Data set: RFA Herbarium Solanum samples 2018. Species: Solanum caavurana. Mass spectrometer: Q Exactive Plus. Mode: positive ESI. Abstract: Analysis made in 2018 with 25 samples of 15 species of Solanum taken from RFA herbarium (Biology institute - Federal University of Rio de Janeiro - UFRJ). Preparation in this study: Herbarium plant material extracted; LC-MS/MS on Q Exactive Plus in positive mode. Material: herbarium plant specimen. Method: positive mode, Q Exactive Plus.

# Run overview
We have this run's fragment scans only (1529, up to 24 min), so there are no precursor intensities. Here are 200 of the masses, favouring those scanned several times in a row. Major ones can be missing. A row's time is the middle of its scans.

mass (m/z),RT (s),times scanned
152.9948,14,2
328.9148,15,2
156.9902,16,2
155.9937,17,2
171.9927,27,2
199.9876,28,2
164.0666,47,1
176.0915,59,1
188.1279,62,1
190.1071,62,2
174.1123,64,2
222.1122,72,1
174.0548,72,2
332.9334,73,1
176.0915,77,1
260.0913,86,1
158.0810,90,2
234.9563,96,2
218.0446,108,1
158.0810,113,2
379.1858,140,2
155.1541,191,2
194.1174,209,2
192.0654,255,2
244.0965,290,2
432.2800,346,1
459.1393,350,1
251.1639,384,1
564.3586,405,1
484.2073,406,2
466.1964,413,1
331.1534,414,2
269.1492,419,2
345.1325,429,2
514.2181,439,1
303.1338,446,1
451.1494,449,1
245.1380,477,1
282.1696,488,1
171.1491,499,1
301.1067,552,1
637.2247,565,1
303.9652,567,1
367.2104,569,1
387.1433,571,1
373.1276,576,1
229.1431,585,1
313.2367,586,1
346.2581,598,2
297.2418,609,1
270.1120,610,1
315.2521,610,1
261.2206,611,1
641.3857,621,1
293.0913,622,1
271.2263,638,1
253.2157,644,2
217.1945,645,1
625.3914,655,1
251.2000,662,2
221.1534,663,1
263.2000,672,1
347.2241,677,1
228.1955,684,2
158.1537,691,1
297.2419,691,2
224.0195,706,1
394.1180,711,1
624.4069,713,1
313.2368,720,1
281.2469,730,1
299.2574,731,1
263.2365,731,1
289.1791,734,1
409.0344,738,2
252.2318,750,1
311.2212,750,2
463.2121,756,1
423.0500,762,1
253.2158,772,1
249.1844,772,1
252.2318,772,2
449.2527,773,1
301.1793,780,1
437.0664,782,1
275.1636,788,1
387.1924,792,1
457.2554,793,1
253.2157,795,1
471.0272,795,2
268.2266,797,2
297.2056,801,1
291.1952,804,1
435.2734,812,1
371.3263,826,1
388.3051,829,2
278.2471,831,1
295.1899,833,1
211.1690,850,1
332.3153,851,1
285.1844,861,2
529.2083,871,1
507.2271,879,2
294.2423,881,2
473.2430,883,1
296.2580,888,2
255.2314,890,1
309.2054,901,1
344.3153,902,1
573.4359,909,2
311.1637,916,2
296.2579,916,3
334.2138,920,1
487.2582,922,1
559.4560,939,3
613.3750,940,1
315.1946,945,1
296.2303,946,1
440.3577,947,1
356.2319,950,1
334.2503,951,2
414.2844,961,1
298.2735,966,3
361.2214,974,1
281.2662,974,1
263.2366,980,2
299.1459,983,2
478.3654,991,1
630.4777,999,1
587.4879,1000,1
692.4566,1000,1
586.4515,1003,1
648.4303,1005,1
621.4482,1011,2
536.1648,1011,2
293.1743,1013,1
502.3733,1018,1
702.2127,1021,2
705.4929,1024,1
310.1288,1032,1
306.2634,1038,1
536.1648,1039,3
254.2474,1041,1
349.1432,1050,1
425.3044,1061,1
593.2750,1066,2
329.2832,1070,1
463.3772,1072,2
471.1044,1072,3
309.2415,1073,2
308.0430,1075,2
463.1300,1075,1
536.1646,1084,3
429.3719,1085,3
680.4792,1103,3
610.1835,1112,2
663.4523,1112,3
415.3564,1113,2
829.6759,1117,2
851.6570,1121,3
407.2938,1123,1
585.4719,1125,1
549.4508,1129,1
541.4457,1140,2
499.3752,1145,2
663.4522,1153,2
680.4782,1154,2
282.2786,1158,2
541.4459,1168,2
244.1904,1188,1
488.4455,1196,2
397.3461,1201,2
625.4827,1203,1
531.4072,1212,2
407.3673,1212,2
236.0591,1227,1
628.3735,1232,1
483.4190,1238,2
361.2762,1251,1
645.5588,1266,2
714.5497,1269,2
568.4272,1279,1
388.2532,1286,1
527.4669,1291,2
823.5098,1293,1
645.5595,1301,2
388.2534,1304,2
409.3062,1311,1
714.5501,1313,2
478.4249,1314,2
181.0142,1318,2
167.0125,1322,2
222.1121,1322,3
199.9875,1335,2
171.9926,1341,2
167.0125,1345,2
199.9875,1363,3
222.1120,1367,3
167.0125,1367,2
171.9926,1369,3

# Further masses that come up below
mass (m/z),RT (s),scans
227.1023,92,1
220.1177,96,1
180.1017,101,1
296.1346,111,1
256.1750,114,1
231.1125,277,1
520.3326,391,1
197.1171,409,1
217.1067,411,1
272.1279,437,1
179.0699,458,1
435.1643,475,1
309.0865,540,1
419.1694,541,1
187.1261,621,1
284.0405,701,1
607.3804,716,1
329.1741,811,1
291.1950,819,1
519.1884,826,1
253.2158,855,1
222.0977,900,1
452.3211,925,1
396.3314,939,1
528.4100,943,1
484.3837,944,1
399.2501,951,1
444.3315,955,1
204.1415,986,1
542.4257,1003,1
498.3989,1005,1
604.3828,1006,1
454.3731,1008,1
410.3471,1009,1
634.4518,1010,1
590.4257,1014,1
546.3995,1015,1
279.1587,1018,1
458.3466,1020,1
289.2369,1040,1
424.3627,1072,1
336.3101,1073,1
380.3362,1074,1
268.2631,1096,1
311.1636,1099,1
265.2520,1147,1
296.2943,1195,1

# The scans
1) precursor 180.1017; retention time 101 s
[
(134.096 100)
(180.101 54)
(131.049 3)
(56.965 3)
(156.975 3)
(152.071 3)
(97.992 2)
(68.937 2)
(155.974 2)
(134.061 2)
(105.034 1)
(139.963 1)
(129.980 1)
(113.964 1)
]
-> [M+H]+ of C10H13NO2; best candidate, uncertain: N-Methylphenylalanine, CNC(Cc1ccccc1)C(=O)O. Class: Carboxylic acids and derivatives.
Possible structures for C10H13NO2 [M+H]+ (probability):
N-Methylphenylalanine, CNC(Cc1ccccc1)C(=O)O 0.57
something else 0.43
Peak assignments:
m/z 134.096 C9H12N+
m/z 180.101 precursor

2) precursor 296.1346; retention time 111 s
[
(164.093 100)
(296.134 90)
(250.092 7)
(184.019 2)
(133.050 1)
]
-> [M+H]+ of C12H17N5O4; a weak lead is N6,N6-Dimethyladenosine, CN(C)c1ncnc2c1ncn2C1OC(CO)C(O)C1O or something close to it.
Possible structures for C12H17N5O4 [M+H]+ (probability):
N6,N6-Dimethyladenosine, CN(C)c1ncnc2c1ncn2C1OC(CO)C(O)C1O 0.41
n6-ethyladenosine, CCNc1ncnc2c1ncn2C1OC(CO)C(O)C1O 0.03
something else 0.56
Peak assignments:
m/z 164.093 C7H10N5+
m/z 296.134 precursor

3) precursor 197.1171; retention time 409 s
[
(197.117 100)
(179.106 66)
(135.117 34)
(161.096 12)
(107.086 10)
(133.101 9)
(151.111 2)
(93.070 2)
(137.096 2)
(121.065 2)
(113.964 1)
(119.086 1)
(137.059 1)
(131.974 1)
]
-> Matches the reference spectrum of Loliolide. Formula C11H16O3, ion [M+H]+, structure CC1(C)CC(O)CC2(C)OC(=O)C=C12. (Benzofurans).
Peak assignments:
m/z 93.070 C7H9+
m/z 107.086 C8H11+
m/z 119.086 C9H11+
m/z 121.065 C8H9O+
m/z 133.101 C10H13+
m/z 135.117 C10H15+
m/z 137.059 C8H9O2+
m/z 137.096 C9H13O+
m/z 151.111 C10H15O+
m/z 161.096 C11H13O+
m/z 179.106 C11H15O2+
m/z 197.117 precursor

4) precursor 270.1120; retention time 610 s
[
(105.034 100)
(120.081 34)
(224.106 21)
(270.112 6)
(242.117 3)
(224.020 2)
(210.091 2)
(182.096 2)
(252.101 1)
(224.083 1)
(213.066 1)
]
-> Likely N-Benzoyl-l-phenylalanine, O=C(NC(Cc1ccccc1)C(=O)O)c1ccccc1 (C16H15NO3, [M+H]+). Class: Carboxylic acids and derivatives.
Possible structures for C16H15NO3 [M+H]+ (probability):
N-Benzoyl-l-phenylalanine, O=C(NC(Cc1ccccc1)C(=O)O)c1ccccc1 0.85
something else 0.15
Peak assignments:
m/z 105.034 C7H5O+ benzoyl
m/z 120.081 C8H10N+ phenylalanine immonium
m/z 224.106 C15H14NO+
m/z 270.112 precursor

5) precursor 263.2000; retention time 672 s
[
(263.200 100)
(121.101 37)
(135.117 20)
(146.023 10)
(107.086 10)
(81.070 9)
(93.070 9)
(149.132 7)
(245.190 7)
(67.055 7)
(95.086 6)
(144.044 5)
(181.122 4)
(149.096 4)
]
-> A weak lead: FA 17:3;O, C17H28O3, [M+H-H2O]+.
Peak assignments:
m/z 67.055 C5H7+
m/z 81.070 C6H9+
m/z 93.070 C7H9+
m/z 95.086 C7H11+
m/z 107.086 C8H11+
m/z 121.101 C9H13+
m/z 135.117 C10H15+
m/z 149.096 C10H13O+
m/z 149.132 C11H17+
m/z 181.122 C11H17O2+
m/z 245.190 C17H25O+
m/z 263.200 precursor

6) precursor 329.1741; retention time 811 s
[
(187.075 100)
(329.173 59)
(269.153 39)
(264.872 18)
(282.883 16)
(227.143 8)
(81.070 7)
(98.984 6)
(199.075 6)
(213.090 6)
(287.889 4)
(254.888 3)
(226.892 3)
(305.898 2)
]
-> [M+H]+ of C20H24O4; a weak lead is COC(=O)C1(C)CCCC2(C)c3ccc(C(C)=O)cc3C(=O)CC12 or something close to it.
Possible structures for C20H24O4 [M+H]+ (probability):
COC(=O)C1(C)CCCC2(C)c3ccc(C(C)=O)cc3C(=O)CC12 0.41
COc1ccc2c(c1)C1(C)CCCC(C)(COC(C)=O)C1=CC2=O 0.04
something else 0.55
Peak assignments:
m/z 81.070 C6H9+
m/z 187.075 C12H11O2+
m/z 199.075 C13H11O2+
m/z 213.090 C14H13O2+
m/z 227.143 C16H19O+
m/z 269.153 C18H21O2+
m/z 329.173 precursor

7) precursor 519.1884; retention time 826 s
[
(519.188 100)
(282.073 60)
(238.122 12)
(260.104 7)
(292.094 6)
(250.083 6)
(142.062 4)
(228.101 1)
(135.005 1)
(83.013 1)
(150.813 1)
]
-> [M+Na]+ of C30H28N2O5; best candidate, uncertain: O=C(NC(COC(=O)C(Cc1ccccc1)NC(=O)c1ccco1)Cc1ccccc1)c1ccccc1. Class: Carboxylic acids and derivatives.
Possible structures for C30H28N2O5 [M+Na]+ (probability):
O=C(NC(COC(=O)C(Cc1ccccc1)NC(=O)c1ccco1)Cc1ccccc1)c1ccccc1 0.61
Cc1ccc(C)c(NC(=O)C(OC(=O)C(Cc2ccccc2)NC(=O)c2ccco2)c2ccccc2)c1 0.08
something else 0.31
Peak assignments:
m/z 142.062 C8H9NNa+
m/z 238.122 C16H16NO+
m/z 250.083 C14H13NNaO2+
m/z 260.104 C16H15NNaO+
m/z 282.073 C14H13NNaO4+
m/z 292.094 C16H15NNaO3+
m/z 519.188 precursor

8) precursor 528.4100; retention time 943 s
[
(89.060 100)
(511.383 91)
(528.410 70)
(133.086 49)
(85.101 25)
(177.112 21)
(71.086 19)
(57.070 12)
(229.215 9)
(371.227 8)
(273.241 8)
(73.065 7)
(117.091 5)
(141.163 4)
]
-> [M+NH4]+ of C26H54O9; a weak lead is CCCCCCCCCCOCCOCCOCCOCCOCCOCCOCCOCCO or something close to it. Class: Organooxygen compounds.
Peak assignments:
m/z 57.070 C4H9+
m/z 71.086 C5H11+
m/z 73.065 C4H9O+
m/z 85.101 C6H13+
m/z 89.060 C4H9O2+
m/z 117.091 C6H13O2+
m/z 133.086 C6H13O3+
m/z 141.163 C10H21+
m/z 177.112 C8H17O4+
m/z 229.215 C14H29O2+
m/z 273.241 C16H33O3+
m/z 371.227 C16H35O9+
m/z 511.383 C26H55O9+
m/z 528.410 precursor

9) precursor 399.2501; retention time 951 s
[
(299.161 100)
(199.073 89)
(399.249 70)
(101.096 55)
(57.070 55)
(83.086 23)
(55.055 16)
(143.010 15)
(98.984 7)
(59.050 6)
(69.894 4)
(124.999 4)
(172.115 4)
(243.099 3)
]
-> Putatively Tri(butoxyethyl)phosphate (C18H39O7P, [M+H]+): CCCCOCCOP(=O)(OCCOCCCC)OCCOCCCC.
Peak assignments:
m/z 55.055 C4H7+
m/z 57.070 C4H9+
m/z 59.050 C3H7O+
m/z 83.086 C6H11+
m/z 98.984 H4O4P+
m/z 101.096 C6H13O+
m/z 124.999 C2H6O4P+
m/z 143.010 C2H8O5P+
m/z 199.073 C6H16O5P+
m/z 243.099 C8H20O6P+
m/z 299.161 C12H28O6P+
m/z 399.249 precursor

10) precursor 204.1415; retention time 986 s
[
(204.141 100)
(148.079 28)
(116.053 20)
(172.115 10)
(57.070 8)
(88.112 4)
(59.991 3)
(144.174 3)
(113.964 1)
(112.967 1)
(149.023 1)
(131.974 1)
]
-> [M+H]+ of C10H21NOS; best candidate, uncertain: O-methyl N,N-dibutylcarbamothioate, CCCCN(CCCC)C(=S)OC. Class: Organonitrogen compounds.
Possible structures for C10H21NOS [M+H]+ (probability):
O-methyl N,N-dibutylcarbamothioate, CCCCN(CCCC)C(=S)OC 0.70
something else 0.30
Peak assignments:
m/z 57.070 C4H9+
m/z 59.991 CH2NS+
m/z 88.112 C5H14N+
m/z 116.053 C5H10NS+
m/z 144.174 C9H22N+
m/z 148.079 C6H14NOS+
m/z 172.115 C9H18NS+
m/z 204.141 precursor

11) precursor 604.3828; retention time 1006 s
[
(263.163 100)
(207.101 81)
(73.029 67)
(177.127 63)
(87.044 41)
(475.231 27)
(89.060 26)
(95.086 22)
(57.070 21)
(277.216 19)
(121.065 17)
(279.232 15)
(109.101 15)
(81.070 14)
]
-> Likely Cc1cc(CCC(=O)OCCOCCOCCOC(=O)CCc2cc(C)c(O)c(C(C)(C)C)c2)cc(C(C)(C)C)c1O or a close isomer (C34H50O8, [M+NH4]+). Class: Benzene and substituted derivatives.
Possible structures for C34H50O8 [M+NH4]+ (probability):
Cc1cc(CCC(=O)OCCOCCOCCOC(=O)CCc2cc(C)c(O)c(C(C)(C)C)c2)cc(C(C)(C)C)c1O 0.45
something else 0.55
Peak assignments:
m/z 57.070 C4H9+
m/z 73.029 C3H5O2+
m/z 81.070 C6H9+
m/z 87.044 C4H7O2+
m/z 95.086 C7H11+
m/z 109.101 C8H13+
m/z 121.065 C8H9O+
m/z 177.127 C12H17O+
m/z 207.101 C12H15O3+
m/z 263.163 C16H23O3+
m/z 277.216 C18H29O2+
m/z 279.232 C18H31O2+
m/z 475.231 C26H35O8+

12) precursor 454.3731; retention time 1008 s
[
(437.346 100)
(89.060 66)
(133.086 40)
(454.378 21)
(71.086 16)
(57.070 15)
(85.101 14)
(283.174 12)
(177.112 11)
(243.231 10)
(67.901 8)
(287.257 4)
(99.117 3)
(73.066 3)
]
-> [M+NH4]+ of C23H48O7; a weak lead is CCCCCCCCCCCOCCOCCOCCOCCOCCOCCO or something close to it. Class: Organooxygen compounds.
Peak assignments:
m/z 57.070 C4H9+
m/z 71.086 C5H11+
m/z 85.101 C6H13+
m/z 89.060 C4H9O2+
m/z 133.086 C6H13O3+
m/z 177.112 C8H17O4+
m/z 243.231 C15H31O2+
m/z 283.174 C12H27O7+
m/z 437.346 C23H49O7+
m/z 454.378 precursor

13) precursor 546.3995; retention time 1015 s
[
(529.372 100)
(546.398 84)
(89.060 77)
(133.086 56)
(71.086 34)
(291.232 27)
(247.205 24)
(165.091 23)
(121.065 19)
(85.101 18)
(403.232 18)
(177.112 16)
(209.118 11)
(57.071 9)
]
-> [M+NH4]+ of C29H52O8; best candidate, uncertain: CCCCCCCCCc1ccc(OCCOCCOCCOCCOCCOCCOCCO)cc1. Class: Phenol ethers.
Possible structures for C29H52O8 [M+NH4]+ (probability):
CCCCCCCCCc1ccc(OCCOCCOCCOCCOCCOCCOCCO)cc1 0.55
CCCCCCC(C)(C)c1ccc(OCCOCCOCCOCCOCCOCCOCCO)cc1 0.09
CCC(C)CCC(CC)c1ccc(OCCOCCOCCOCCOCCOCCOCCO)cc1 0.04
something else 0.32
Peak assignments:
m/z 57.071 C4H9+
m/z 71.086 C5H11+
m/z 85.101 C6H13+
m/z 121.065 C8H9O+
m/z 165.091 C10H13O2+
m/z 209.118 C12H17O3+
m/z 247.205 C17H27O+
m/z 291.232 C19H31O2+
m/z 403.232 C20H35O8+
m/z 529.372 C29H53O8+
m/z 546.398 precursor

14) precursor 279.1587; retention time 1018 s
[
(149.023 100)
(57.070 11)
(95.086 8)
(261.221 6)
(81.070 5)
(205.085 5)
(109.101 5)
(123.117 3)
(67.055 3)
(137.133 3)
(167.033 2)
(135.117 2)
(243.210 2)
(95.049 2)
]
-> [M+H]+ of C16H22O4; a weak lead is Dibutyl phthalate, CCCCOC(=O)c1ccccc1C(=O)OCCCC or something close to it. Class: Benzene and substituted derivatives.
Peak assignments:
m/z 57.070 C4H9+
m/z 81.070 C6H9+
m/z 95.086 C7H11+
m/z 109.101 C8H13+
m/z 149.023 C8H5O3+
m/z 205.085 C12H13O3+

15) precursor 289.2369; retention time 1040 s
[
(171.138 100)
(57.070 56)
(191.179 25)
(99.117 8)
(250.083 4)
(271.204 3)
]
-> [M+H]+ of C16H32O4; best candidate, uncertain: 2-(2-butoxyethoxy)ethyl 2-ethylhexanoate, CCCCOCCOCCOC(=O)C(CC)CCCC. Class: Fatty Acyls.
Possible structures for C16H32O4 [M+H]+ (probability):
2-(2-butoxyethoxy)ethyl 2-ethylhexanoate, CCCCOCCOCCOC(=O)C(CC)CCCC 0.51
something else 0.49
Peak assignments:
m/z 57.070 C4H9+
m/z 99.117 C7H15+
m/z 171.138 C10H19O2+
m/z 191.179 C14H23+

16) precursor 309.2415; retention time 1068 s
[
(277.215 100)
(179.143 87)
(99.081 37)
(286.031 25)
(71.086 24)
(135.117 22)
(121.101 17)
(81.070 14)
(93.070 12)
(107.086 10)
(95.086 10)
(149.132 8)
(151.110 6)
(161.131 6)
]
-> A weak lead: FA 18:3;O methyl ester, C19H32O3, [M+H]+.
Peak assignments:
m/z 71.086 C5H11+
m/z 81.070 C6H9+
m/z 93.070 C7H9+
m/z 95.086 C7H11+
m/z 99.081 C6H11O+
m/z 107.086 C8H11+
m/z 121.101 C9H13+
m/z 135.117 C10H15+
m/z 149.132 C11H17+
m/z 179.143 C12H19O+
m/z 277.215 C18H29O2+

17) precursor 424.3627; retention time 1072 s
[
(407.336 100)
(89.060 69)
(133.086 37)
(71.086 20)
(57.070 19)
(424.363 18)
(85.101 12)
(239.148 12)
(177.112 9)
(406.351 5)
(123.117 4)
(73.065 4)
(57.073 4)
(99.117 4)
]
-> Likely Laureth-5, CCCCCCCCCCCCOCCOCCOCCOCCOCCO or a close isomer (C22H46O6, [M+NH4]+). Class: Organooxygen compounds.
Peak assignments:
m/z 57.070 C4H9+
m/z 71.086 C5H11+
m/z 85.101 C6H13+
m/z 123.117 C9H15+
m/z 239.148 C10H23O6+
m/z 406.351 C22H48NO5+
m/z 407.336 C22H47O6+
m/z 424.363 precursor

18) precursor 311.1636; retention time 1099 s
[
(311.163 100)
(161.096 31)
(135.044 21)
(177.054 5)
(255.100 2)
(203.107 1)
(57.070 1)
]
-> Level 2: Avobenzone | C20H22O3 | [M+H]+ | COc1ccc(C(=O)CC(=O)c2ccc(C(C)(C)C)cc2)cc1.
Peak assignments:
m/z 135.044 C8H7O2+ methylenedioxybenzyl or methoxybenzoyl
m/z 161.096 C11H13O+
m/z 177.054 C10H9O3+
m/z 203.107 C13H15O2+
m/z 311.163 precursor

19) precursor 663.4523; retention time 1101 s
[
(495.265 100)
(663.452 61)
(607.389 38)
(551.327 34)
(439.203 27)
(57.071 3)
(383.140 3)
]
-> Level 2: Tris(2,4-di-tert-butylphenyl)phosphate | C42H63O4P | [M+H]+ | CC(C)(C)c1cc(C(C)(C)C)ccc1OP(=O)(Oc1ccc(C(C)(C)C)cc1C(C)(C)C)Oc1ccc(C(C)(C)C)cc1C(C)(C)C. Belongs to Organic acids and derivatives > Organic phosphoric acids and derivatives.
Peak assignments:
m/z 383.140 C22H24O4P+
m/z 439.203 C26H32O4P+
m/z 495.265 C30H40O4P+
m/z 551.327 C34H48O4P+
m/z 607.389 C38H56O4P+
m/z 663.452 precursor

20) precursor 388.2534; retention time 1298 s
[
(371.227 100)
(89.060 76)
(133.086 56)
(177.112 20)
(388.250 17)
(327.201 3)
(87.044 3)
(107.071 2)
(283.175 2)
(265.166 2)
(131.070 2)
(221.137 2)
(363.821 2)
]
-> C16H34O9, seen as [M+NH4]+; assigned to Octaethylene glycol, OCCOCCOCCOCCOCCOCCOCCOCCO. Class: Organooxygen compounds.
Possible structures for C16H34O9 [M+NH4]+ (probability):
Octaethylene glycol, OCCOCCOCCOCCOCCOCCOCCOCCO 0.92
something else 0.08
Peak assignments:
m/z 89.060 C4H9O2+
m/z 133.086 C6H13O3+
m/z 177.112 C8H17O4+
m/z 371.227 C16H35O9+
m/z 388.250 precursor

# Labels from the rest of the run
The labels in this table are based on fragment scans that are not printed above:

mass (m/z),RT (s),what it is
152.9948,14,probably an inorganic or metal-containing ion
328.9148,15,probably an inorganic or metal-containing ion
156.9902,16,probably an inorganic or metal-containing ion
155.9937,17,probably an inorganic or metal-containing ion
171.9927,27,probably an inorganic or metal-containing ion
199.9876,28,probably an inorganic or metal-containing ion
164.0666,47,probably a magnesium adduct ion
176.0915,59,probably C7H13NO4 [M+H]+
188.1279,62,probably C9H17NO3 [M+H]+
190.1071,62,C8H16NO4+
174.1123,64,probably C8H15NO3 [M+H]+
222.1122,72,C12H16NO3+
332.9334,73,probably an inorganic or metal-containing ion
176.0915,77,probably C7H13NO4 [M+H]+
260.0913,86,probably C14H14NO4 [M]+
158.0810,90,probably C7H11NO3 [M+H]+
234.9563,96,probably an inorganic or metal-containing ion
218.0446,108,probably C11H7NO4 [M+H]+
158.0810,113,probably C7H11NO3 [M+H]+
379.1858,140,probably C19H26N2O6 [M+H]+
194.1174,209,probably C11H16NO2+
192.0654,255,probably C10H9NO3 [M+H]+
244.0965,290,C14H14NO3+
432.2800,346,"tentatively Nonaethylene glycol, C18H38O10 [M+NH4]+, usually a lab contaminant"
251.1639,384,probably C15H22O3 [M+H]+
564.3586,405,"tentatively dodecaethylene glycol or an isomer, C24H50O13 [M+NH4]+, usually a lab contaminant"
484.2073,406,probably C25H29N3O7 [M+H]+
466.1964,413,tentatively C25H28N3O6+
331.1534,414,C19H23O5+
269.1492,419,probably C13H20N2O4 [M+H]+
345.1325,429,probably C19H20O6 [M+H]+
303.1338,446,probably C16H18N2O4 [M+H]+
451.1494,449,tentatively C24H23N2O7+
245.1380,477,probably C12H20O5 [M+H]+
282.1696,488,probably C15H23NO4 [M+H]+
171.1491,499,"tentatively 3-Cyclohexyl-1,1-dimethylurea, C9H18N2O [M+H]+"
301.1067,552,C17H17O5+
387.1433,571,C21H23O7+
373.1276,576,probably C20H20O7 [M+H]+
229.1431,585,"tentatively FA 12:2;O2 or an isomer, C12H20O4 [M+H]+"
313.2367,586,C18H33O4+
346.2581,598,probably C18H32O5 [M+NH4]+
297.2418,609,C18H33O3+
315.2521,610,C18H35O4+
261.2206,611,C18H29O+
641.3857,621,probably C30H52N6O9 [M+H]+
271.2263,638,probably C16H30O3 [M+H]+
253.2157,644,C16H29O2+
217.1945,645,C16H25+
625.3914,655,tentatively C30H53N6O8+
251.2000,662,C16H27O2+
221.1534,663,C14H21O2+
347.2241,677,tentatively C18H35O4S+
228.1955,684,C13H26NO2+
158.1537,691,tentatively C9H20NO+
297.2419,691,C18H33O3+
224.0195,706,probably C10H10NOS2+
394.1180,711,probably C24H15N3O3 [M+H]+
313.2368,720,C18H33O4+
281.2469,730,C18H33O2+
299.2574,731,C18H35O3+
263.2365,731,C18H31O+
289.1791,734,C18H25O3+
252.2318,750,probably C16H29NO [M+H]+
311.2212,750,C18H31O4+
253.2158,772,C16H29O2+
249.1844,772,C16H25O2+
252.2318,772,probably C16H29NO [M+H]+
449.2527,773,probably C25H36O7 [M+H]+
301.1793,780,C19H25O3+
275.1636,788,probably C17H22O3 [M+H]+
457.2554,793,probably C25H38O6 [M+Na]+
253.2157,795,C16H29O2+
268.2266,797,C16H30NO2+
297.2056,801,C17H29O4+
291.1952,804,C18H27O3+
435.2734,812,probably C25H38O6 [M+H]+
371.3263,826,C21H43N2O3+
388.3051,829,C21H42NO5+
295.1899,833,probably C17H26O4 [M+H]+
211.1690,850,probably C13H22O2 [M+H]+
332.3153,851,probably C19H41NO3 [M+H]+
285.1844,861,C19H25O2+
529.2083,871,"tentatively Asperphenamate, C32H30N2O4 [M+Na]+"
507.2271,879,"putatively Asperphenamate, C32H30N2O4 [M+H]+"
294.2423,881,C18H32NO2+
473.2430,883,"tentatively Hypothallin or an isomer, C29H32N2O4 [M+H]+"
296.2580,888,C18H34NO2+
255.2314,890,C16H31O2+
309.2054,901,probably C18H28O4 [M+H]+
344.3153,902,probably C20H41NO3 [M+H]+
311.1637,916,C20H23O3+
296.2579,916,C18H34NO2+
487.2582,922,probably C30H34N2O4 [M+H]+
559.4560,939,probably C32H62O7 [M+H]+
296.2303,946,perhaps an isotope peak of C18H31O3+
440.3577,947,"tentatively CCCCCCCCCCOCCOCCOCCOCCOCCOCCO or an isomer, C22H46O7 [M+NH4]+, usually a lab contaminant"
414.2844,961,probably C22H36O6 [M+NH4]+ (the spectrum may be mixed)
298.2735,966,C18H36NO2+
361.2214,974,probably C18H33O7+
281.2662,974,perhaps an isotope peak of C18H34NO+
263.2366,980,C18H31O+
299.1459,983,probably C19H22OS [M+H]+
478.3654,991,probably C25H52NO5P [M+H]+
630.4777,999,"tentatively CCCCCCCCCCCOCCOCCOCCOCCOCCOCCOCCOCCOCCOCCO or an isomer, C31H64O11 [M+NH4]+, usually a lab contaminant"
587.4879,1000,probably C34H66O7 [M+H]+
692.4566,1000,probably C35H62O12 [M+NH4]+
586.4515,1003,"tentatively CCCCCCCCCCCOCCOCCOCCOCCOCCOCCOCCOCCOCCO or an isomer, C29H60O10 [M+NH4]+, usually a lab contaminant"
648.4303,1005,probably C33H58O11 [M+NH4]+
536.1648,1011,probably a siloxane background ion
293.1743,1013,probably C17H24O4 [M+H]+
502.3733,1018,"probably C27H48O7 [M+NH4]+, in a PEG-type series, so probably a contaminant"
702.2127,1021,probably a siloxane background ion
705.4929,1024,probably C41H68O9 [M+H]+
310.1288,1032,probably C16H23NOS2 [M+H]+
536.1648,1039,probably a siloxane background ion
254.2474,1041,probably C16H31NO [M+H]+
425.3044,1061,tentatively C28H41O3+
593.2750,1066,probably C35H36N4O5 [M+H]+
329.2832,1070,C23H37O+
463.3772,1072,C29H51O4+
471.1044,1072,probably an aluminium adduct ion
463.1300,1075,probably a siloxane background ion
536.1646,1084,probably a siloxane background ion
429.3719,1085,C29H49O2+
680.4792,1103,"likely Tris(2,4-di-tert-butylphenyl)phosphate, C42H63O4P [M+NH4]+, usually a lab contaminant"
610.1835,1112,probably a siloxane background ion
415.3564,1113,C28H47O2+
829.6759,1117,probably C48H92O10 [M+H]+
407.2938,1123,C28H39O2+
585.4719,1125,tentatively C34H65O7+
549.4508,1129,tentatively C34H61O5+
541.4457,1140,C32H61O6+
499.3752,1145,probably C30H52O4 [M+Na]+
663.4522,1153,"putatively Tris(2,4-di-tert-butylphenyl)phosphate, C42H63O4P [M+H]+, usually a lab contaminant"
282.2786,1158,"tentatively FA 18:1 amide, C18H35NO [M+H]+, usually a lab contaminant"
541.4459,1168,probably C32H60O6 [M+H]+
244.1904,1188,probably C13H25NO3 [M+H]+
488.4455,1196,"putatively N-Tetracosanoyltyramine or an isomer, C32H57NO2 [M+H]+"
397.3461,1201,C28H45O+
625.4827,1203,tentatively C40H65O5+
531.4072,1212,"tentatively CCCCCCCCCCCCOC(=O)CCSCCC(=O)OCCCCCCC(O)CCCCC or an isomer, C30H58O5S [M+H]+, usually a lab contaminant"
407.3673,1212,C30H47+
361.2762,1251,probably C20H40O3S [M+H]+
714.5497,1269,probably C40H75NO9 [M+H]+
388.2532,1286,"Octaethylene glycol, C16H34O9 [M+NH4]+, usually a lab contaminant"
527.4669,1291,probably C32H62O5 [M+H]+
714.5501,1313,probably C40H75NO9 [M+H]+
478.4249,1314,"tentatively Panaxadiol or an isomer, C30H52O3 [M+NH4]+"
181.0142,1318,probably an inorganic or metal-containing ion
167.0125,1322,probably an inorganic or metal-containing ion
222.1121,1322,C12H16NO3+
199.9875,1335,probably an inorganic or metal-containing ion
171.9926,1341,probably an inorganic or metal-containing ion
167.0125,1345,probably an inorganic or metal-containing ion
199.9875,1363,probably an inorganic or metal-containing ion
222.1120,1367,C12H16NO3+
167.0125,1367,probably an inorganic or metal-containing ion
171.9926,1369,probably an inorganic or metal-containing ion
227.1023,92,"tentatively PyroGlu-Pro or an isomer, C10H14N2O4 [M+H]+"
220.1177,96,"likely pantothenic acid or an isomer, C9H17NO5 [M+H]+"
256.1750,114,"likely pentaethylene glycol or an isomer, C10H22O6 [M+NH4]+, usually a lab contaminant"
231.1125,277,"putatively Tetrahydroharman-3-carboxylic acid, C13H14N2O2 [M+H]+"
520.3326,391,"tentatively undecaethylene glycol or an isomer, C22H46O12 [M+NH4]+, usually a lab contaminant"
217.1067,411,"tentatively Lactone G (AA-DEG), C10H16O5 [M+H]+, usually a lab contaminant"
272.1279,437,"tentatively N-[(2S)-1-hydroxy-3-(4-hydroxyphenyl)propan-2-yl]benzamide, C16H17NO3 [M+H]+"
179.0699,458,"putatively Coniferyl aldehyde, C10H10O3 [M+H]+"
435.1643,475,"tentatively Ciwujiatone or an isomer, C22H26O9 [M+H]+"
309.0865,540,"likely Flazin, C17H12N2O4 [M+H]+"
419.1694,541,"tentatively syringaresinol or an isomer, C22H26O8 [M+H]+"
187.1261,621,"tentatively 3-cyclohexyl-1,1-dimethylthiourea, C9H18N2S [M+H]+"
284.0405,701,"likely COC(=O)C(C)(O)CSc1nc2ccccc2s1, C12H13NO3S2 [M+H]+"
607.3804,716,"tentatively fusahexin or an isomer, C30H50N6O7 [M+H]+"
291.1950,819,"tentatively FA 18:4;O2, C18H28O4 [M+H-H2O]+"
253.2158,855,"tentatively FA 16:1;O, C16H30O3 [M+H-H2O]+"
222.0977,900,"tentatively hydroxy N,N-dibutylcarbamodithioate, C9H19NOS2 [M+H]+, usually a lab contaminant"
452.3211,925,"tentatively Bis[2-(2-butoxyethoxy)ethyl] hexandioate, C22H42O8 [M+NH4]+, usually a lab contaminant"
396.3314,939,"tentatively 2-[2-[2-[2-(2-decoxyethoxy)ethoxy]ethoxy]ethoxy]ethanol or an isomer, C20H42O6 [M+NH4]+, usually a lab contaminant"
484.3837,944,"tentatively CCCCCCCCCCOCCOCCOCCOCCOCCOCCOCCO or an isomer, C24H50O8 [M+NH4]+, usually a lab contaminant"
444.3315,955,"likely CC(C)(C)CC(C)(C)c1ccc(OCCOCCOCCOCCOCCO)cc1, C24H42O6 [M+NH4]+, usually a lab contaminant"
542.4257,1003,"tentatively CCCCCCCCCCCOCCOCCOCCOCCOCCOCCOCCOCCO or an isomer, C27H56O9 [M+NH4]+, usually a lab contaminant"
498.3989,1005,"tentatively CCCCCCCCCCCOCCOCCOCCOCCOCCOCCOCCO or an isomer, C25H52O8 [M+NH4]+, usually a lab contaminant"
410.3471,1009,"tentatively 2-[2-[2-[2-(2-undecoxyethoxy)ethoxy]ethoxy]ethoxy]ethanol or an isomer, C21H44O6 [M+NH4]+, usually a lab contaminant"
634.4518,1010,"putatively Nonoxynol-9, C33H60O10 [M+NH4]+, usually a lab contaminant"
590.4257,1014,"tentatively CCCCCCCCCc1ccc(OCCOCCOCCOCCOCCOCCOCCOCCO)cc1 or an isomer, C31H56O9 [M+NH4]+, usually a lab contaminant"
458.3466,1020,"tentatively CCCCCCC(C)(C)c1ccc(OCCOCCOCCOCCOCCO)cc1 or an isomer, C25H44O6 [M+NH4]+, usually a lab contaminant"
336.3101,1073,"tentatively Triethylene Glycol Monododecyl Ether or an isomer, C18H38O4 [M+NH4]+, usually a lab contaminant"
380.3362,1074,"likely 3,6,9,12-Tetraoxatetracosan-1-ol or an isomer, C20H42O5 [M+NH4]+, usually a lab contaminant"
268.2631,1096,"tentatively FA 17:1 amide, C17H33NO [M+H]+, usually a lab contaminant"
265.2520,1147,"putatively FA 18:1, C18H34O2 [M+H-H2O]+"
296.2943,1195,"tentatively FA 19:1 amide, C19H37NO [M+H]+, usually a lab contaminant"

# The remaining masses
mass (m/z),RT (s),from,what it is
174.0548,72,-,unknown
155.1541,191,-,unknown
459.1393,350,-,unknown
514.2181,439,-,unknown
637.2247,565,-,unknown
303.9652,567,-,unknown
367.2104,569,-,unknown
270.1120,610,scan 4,"likely N-Benzoyl-l-phenylalanine, C16H15NO3 [M+H]+"
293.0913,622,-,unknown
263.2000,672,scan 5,"tentatively FA 17:3;O, C17H28O3 [M+H-H2O]+"
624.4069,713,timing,probably [M+NH4]+ of the molecule that gives 607.3804 (tentatively fusahexin or an isomer)
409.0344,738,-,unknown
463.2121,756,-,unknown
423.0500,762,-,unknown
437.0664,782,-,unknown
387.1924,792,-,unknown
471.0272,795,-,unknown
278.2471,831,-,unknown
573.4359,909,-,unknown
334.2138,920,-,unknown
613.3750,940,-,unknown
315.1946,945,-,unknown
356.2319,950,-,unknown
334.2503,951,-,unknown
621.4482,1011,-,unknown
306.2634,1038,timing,"probably [M+NH4]+ of the molecule that gives 289.2369 (tentatively 2-(2-butoxyethoxy)ethyl 2-ethylhexanoate), usually a lab contaminant"
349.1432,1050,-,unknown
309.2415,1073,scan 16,"tentatively FA 18:3;O methyl ester, C19H32O3 [M+H]+"
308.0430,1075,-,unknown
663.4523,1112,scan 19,"putatively Tris(2,4-di-tert-butylphenyl)phosphate, C42H63O4P [M+H]+, usually a lab contaminant"
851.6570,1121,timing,probably [M+Na]+ of the molecule that gives 829.6759 (C48H92O10)
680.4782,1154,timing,"probably [M+NH4]+ of the molecule that gives 663.4522 (putatively Tris(2,4-di-tert-butylphenyl)phosphate), usually a lab contaminant"
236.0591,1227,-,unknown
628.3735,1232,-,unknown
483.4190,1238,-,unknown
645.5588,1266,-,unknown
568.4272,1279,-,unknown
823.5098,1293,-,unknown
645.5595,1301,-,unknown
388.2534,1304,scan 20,"Octaethylene glycol, C16H34O9 [M+NH4]+, usually a lab contaminant"
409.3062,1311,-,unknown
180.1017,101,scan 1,"tentatively N-Methylphenylalanine, C10H13NO2 [M+H]+"
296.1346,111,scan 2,"tentatively N6,N6-Dimethyladenosine or an isomer, C12H17N5O4 [M+H]+"
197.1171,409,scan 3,"putatively Loliolide, C11H16O3 [M+H]+"
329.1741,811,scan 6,"tentatively COC(=O)C1(C)CCCC2(C)c3ccc(C(C)=O)cc3C(=O)CC12 or an isomer, C20H24O4 [M+H]+"
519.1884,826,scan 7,"tentatively O=C(NC(COC(=O)C(Cc1ccccc1)NC(=O)c1ccco1)Cc1ccccc1)c1ccccc1, C30H28N2O5 [M+Na]+"
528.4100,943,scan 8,"tentatively CCCCCCCCCCOCCOCCOCCOCCOCCOCCOCCOCCO or an isomer, C26H54O9 [M+NH4]+, usually a lab contaminant"
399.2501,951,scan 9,"putatively Tri(butoxyethyl)phosphate, C18H39O7P [M+H]+, usually a lab contaminant"
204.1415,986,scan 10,"tentatively O-methyl N,N-dibutylcarbamothioate, C10H21NOS [M+H]+, usually a lab contaminant"
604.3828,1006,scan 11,"likely Cc1cc(CCC(=O)OCCOCCOCCOC(=O)CCc2cc(C)c(O)c(C(C)(C)C)c2)cc(C(C)(C)C)c1O or an isomer, C34H50O8 [M+NH4]+, usually a lab contaminant"
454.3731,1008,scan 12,"tentatively CCCCCCCCCCCOCCOCCOCCOCCOCCOCCO or an isomer, C23H48O7 [M+NH4]+, usually a lab contaminant"
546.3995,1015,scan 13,"tentatively CCCCCCCCCc1ccc(OCCOCCOCCOCCOCCOCCOCCO)cc1, C29H52O8 [M+NH4]+, usually a lab contaminant"
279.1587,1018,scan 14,"tentatively Dibutyl phthalate or an isomer, C16H22O4 [M+H]+, usually a lab contaminant"
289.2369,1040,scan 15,"tentatively 2-(2-butoxyethoxy)ethyl 2-ethylhexanoate, C16H32O4 [M+H]+, usually a lab contaminant"
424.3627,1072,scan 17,"likely Laureth-5 or an isomer, C22H46O6 [M+NH4]+, usually a lab contaminant"
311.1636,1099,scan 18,"putatively Avobenzone, C20H22O3 [M+H]+"

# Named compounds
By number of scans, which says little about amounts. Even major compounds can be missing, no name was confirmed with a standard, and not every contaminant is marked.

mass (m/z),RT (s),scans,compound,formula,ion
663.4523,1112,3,"putatively Tris(2,4-di-tert-butylphenyl)phosphate, usually a lab contaminant",C42H63O4P,[M+H]+
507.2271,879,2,putatively Asperphenamate,C32H30N2O4,[M+H]+
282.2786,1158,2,"tentatively FA 18:1 amide, usually a lab contaminant",C18H35NO,[M+H]+
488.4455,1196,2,putatively N-Tetracosanoyltyramine or an isomer,C32H57NO2,[M+H]+
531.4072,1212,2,"tentatively CCCCCCCCCCCCOC(=O)CCSCCC(=O)OCCCCCCC(O)CCCCC or an isomer, usually a lab contaminant",C30H58O5S,[M+H]+
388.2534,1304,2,"Octaethylene glycol, usually a lab contaminant",C16H34O9,[M+NH4]+
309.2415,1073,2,tentatively FA 18:3;O methyl ester,C19H32O3,[M+H]+
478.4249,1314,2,tentatively Panaxadiol or an isomer,C30H52O3,[M+NH4]+
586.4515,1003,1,"tentatively CCCCCCCCCCCOCCOCCOCCOCCOCCOCCOCCOCCOCCO or an isomer, usually a lab contaminant",C29H60O10,[M+NH4]+
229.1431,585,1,tentatively FA 12:2;O2 or an isomer,C12H20O4,[M+H]+
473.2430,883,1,tentatively Hypothallin or an isomer,C29H32N2O4,[M+H]+
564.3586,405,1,"tentatively dodecaethylene glycol or an isomer, usually a lab contaminant",C24H50O13,[M+NH4]+
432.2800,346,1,"tentatively Nonaethylene glycol, usually a lab contaminant",C18H38O10,[M+NH4]+
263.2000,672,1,tentatively FA 17:3;O,C17H28O3,[M+H-H2O]+
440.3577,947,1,"tentatively CCCCCCCCCCOCCOCCOCCOCCOCCOCCO or an isomer, usually a lab contaminant",C22H46O7,[M+NH4]+
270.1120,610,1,likely N-Benzoyl-l-phenylalanine,C16H15NO3,[M+H]+
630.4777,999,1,"tentatively CCCCCCCCCCCOCCOCCOCCOCCOCCOCCOCCOCCOCCOCCO or an isomer, usually a lab contaminant",C31H64O11,[M+NH4]+
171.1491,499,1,"tentatively 3-Cyclohexyl-1,1-dimethylurea",C9H18N2O,[M+H]+
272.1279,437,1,tentatively N-[(2S)-1-hydroxy-3-(4-hydroxyphenyl)propan-2-yl]benzamide,C16H17NO3,[M+H]+
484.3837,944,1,"tentatively CCCCCCCCCCOCCOCCOCCOCCOCCOCCOCCO or an isomer, usually a lab contaminant",C24H50O8,[M+NH4]+
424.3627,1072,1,"likely Laureth-5 or an isomer, usually a lab contaminant",C22H46O6,[M+NH4]+
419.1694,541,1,tentatively syringaresinol or an isomer,C22H26O8,[M+H]+
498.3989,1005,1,"tentatively CCCCCCCCCCCOCCOCCOCCOCCOCCOCCOCCO or an isomer, usually a lab contaminant",C25H52O8,[M+NH4]+
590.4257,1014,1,"tentatively CCCCCCCCCc1ccc(OCCOCCOCCOCCOCCOCCOCCOCCO)cc1 or an isomer, usually a lab contaminant",C31H56O9,[M+NH4]+
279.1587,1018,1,"tentatively Dibutyl phthalate or an isomer, usually a lab contaminant",C16H22O4,[M+H]+
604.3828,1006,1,"likely Cc1cc(CCC(=O)OCCOCCOCCOC(=O)CCc2cc(C)c(O)c(C(C)(C)C)c2)cc(C(C)(C)C)c1O or an isomer, usually a lab contaminant",C34H50O8,[M+NH4]+
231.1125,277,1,putatively Tetrahydroharman-3-carboxylic acid,C13H14N2O2,[M+H]+
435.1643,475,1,tentatively Ciwujiatone or an isomer,C22H26O9,[M+H]+
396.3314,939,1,"tentatively 2-[2-[2-[2-(2-decoxyethoxy)ethoxy]ethoxy]ethoxy]ethanol or an isomer, usually a lab contaminant",C20H42O6,[M+NH4]+
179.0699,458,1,putatively Coniferyl aldehyde,C10H10O3,[M+H]+
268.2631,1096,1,"tentatively FA 17:1 amide, usually a lab contaminant",C17H33NO,[M+H]+
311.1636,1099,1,putatively Avobenzone,C20H22O3,[M+H]+
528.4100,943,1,"tentatively CCCCCCCCCCOCCOCCOCCOCCOCCOCCOCCOCCO or an isomer, usually a lab contaminant",C26H54O9,[M+NH4]+
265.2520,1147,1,putatively FA 18:1,C18H34O2,[M+H-H2O]+
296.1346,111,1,"tentatively N6,N6-Dimethyladenosine or an isomer",C12H17N5O4,[M+H]+
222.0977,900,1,"tentatively hydroxy N,N-dibutylcarbamodithioate, usually a lab contaminant",C9H19NOS2,[M+H]+
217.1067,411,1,"tentatively Lactone G (AA-DEG), usually a lab contaminant",C10H16O5,[M+H]+
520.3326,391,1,"tentatively undecaethylene glycol or an isomer, usually a lab contaminant",C22H46O12,[M+NH4]+
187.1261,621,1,"tentatively 3-cyclohexyl-1,1-dimethylthiourea",C9H18N2S,[M+H]+
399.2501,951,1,"putatively Tri(butoxyethyl)phosphate, usually a lab contaminant",C18H39O7P,[M+H]+
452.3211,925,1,"tentatively Bis[2-(2-butoxyethoxy)ethyl] hexandioate, usually a lab contaminant",C22H42O8,[M+NH4]+
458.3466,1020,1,"tentatively CCCCCCC(C)(C)c1ccc(OCCOCCOCCOCCOCCO)cc1 or an isomer, usually a lab contaminant",C25H44O6,[M+NH4]+
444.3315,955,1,"likely CC(C)(C)CC(C)(C)c1ccc(OCCOCCOCCOCCOCCO)cc1, usually a lab contaminant",C24H42O6,[M+NH4]+
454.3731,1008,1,"tentatively CCCCCCCCCCCOCCOCCOCCOCCOCCOCCO or an isomer, usually a lab contaminant",C23H48O7,[M+NH4]+
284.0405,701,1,likely COC(=O)C(C)(O)CSc1nc2ccccc2s1,C12H13NO3S2,[M+H]+
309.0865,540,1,likely Flazin,C17H12N2O4,[M+H]+
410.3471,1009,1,"tentatively 2-[2-[2-[2-(2-undecoxyethoxy)ethoxy]ethoxy]ethoxy]ethanol or an isomer, usually a lab contaminant",C21H44O6,[M+NH4]+
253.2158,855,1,tentatively FA 16:1;O,C16H30O3,[M+H-H2O]+
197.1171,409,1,putatively Loliolide,C11H16O3,[M+H]+
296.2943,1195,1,"tentatively FA 19:1 amide, usually a lab contaminant",C19H37NO,[M+H]+
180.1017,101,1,tentatively N-Methylphenylalanine,C10H13NO2,[M+H]+
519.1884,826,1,tentatively O=C(NC(COC(=O)C(Cc1ccccc1)NC(=O)c1ccco1)Cc1ccccc1)c1ccccc1,C30H28N2O5,[M+Na]+
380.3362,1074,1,"likely 3,6,9,12-Tetraoxatetracosan-1-ol or an isomer, usually a lab contaminant",C20H42O5,[M+NH4]+
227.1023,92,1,tentatively PyroGlu-Pro or an isomer,C10H14N2O4,[M+H]+
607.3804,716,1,tentatively fusahexin or an isomer,C30H50N6O7,[M+H]+
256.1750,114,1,"likely pentaethylene glycol or an isomer, usually a lab contaminant",C10H22O6,[M+NH4]+
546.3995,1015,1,"tentatively CCCCCCCCCc1ccc(OCCOCCOCCOCCOCCOCCOCCO)cc1, usually a lab contaminant",C29H52O8,[M+NH4]+
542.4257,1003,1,"tentatively CCCCCCCCCCCOCCOCCOCCOCCOCCOCCOCCOCCO or an isomer, usually a lab contaminant",C27H56O9,[M+NH4]+
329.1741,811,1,tentatively COC(=O)C1(C)CCCC2(C)c3ccc(C(C)=O)cc3C(=O)CC12 or an isomer,C20H24O4,[M+H]+
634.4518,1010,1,"putatively Nonoxynol-9, usually a lab contaminant",C33H60O10,[M+NH4]+
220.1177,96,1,likely pantothenic acid or an isomer,C9H17NO5,[M+H]+
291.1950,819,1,tentatively FA 18:4;O2,C18H28O4,[M+H-H2O]+
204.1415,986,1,"tentatively O-methyl N,N-dibutylcarbamothioate, usually a lab contaminant",C10H21NOS,[M+H]+
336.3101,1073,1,"tentatively Triethylene Glycol Monododecyl Ether or an isomer, usually a lab contaminant",C18H38O4,[M+NH4]+
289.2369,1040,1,"tentatively 2-(2-butoxyethoxy)ethyl 2-ethylhexanoate, usually a lab contaminant",C16H32O4,[M+H]+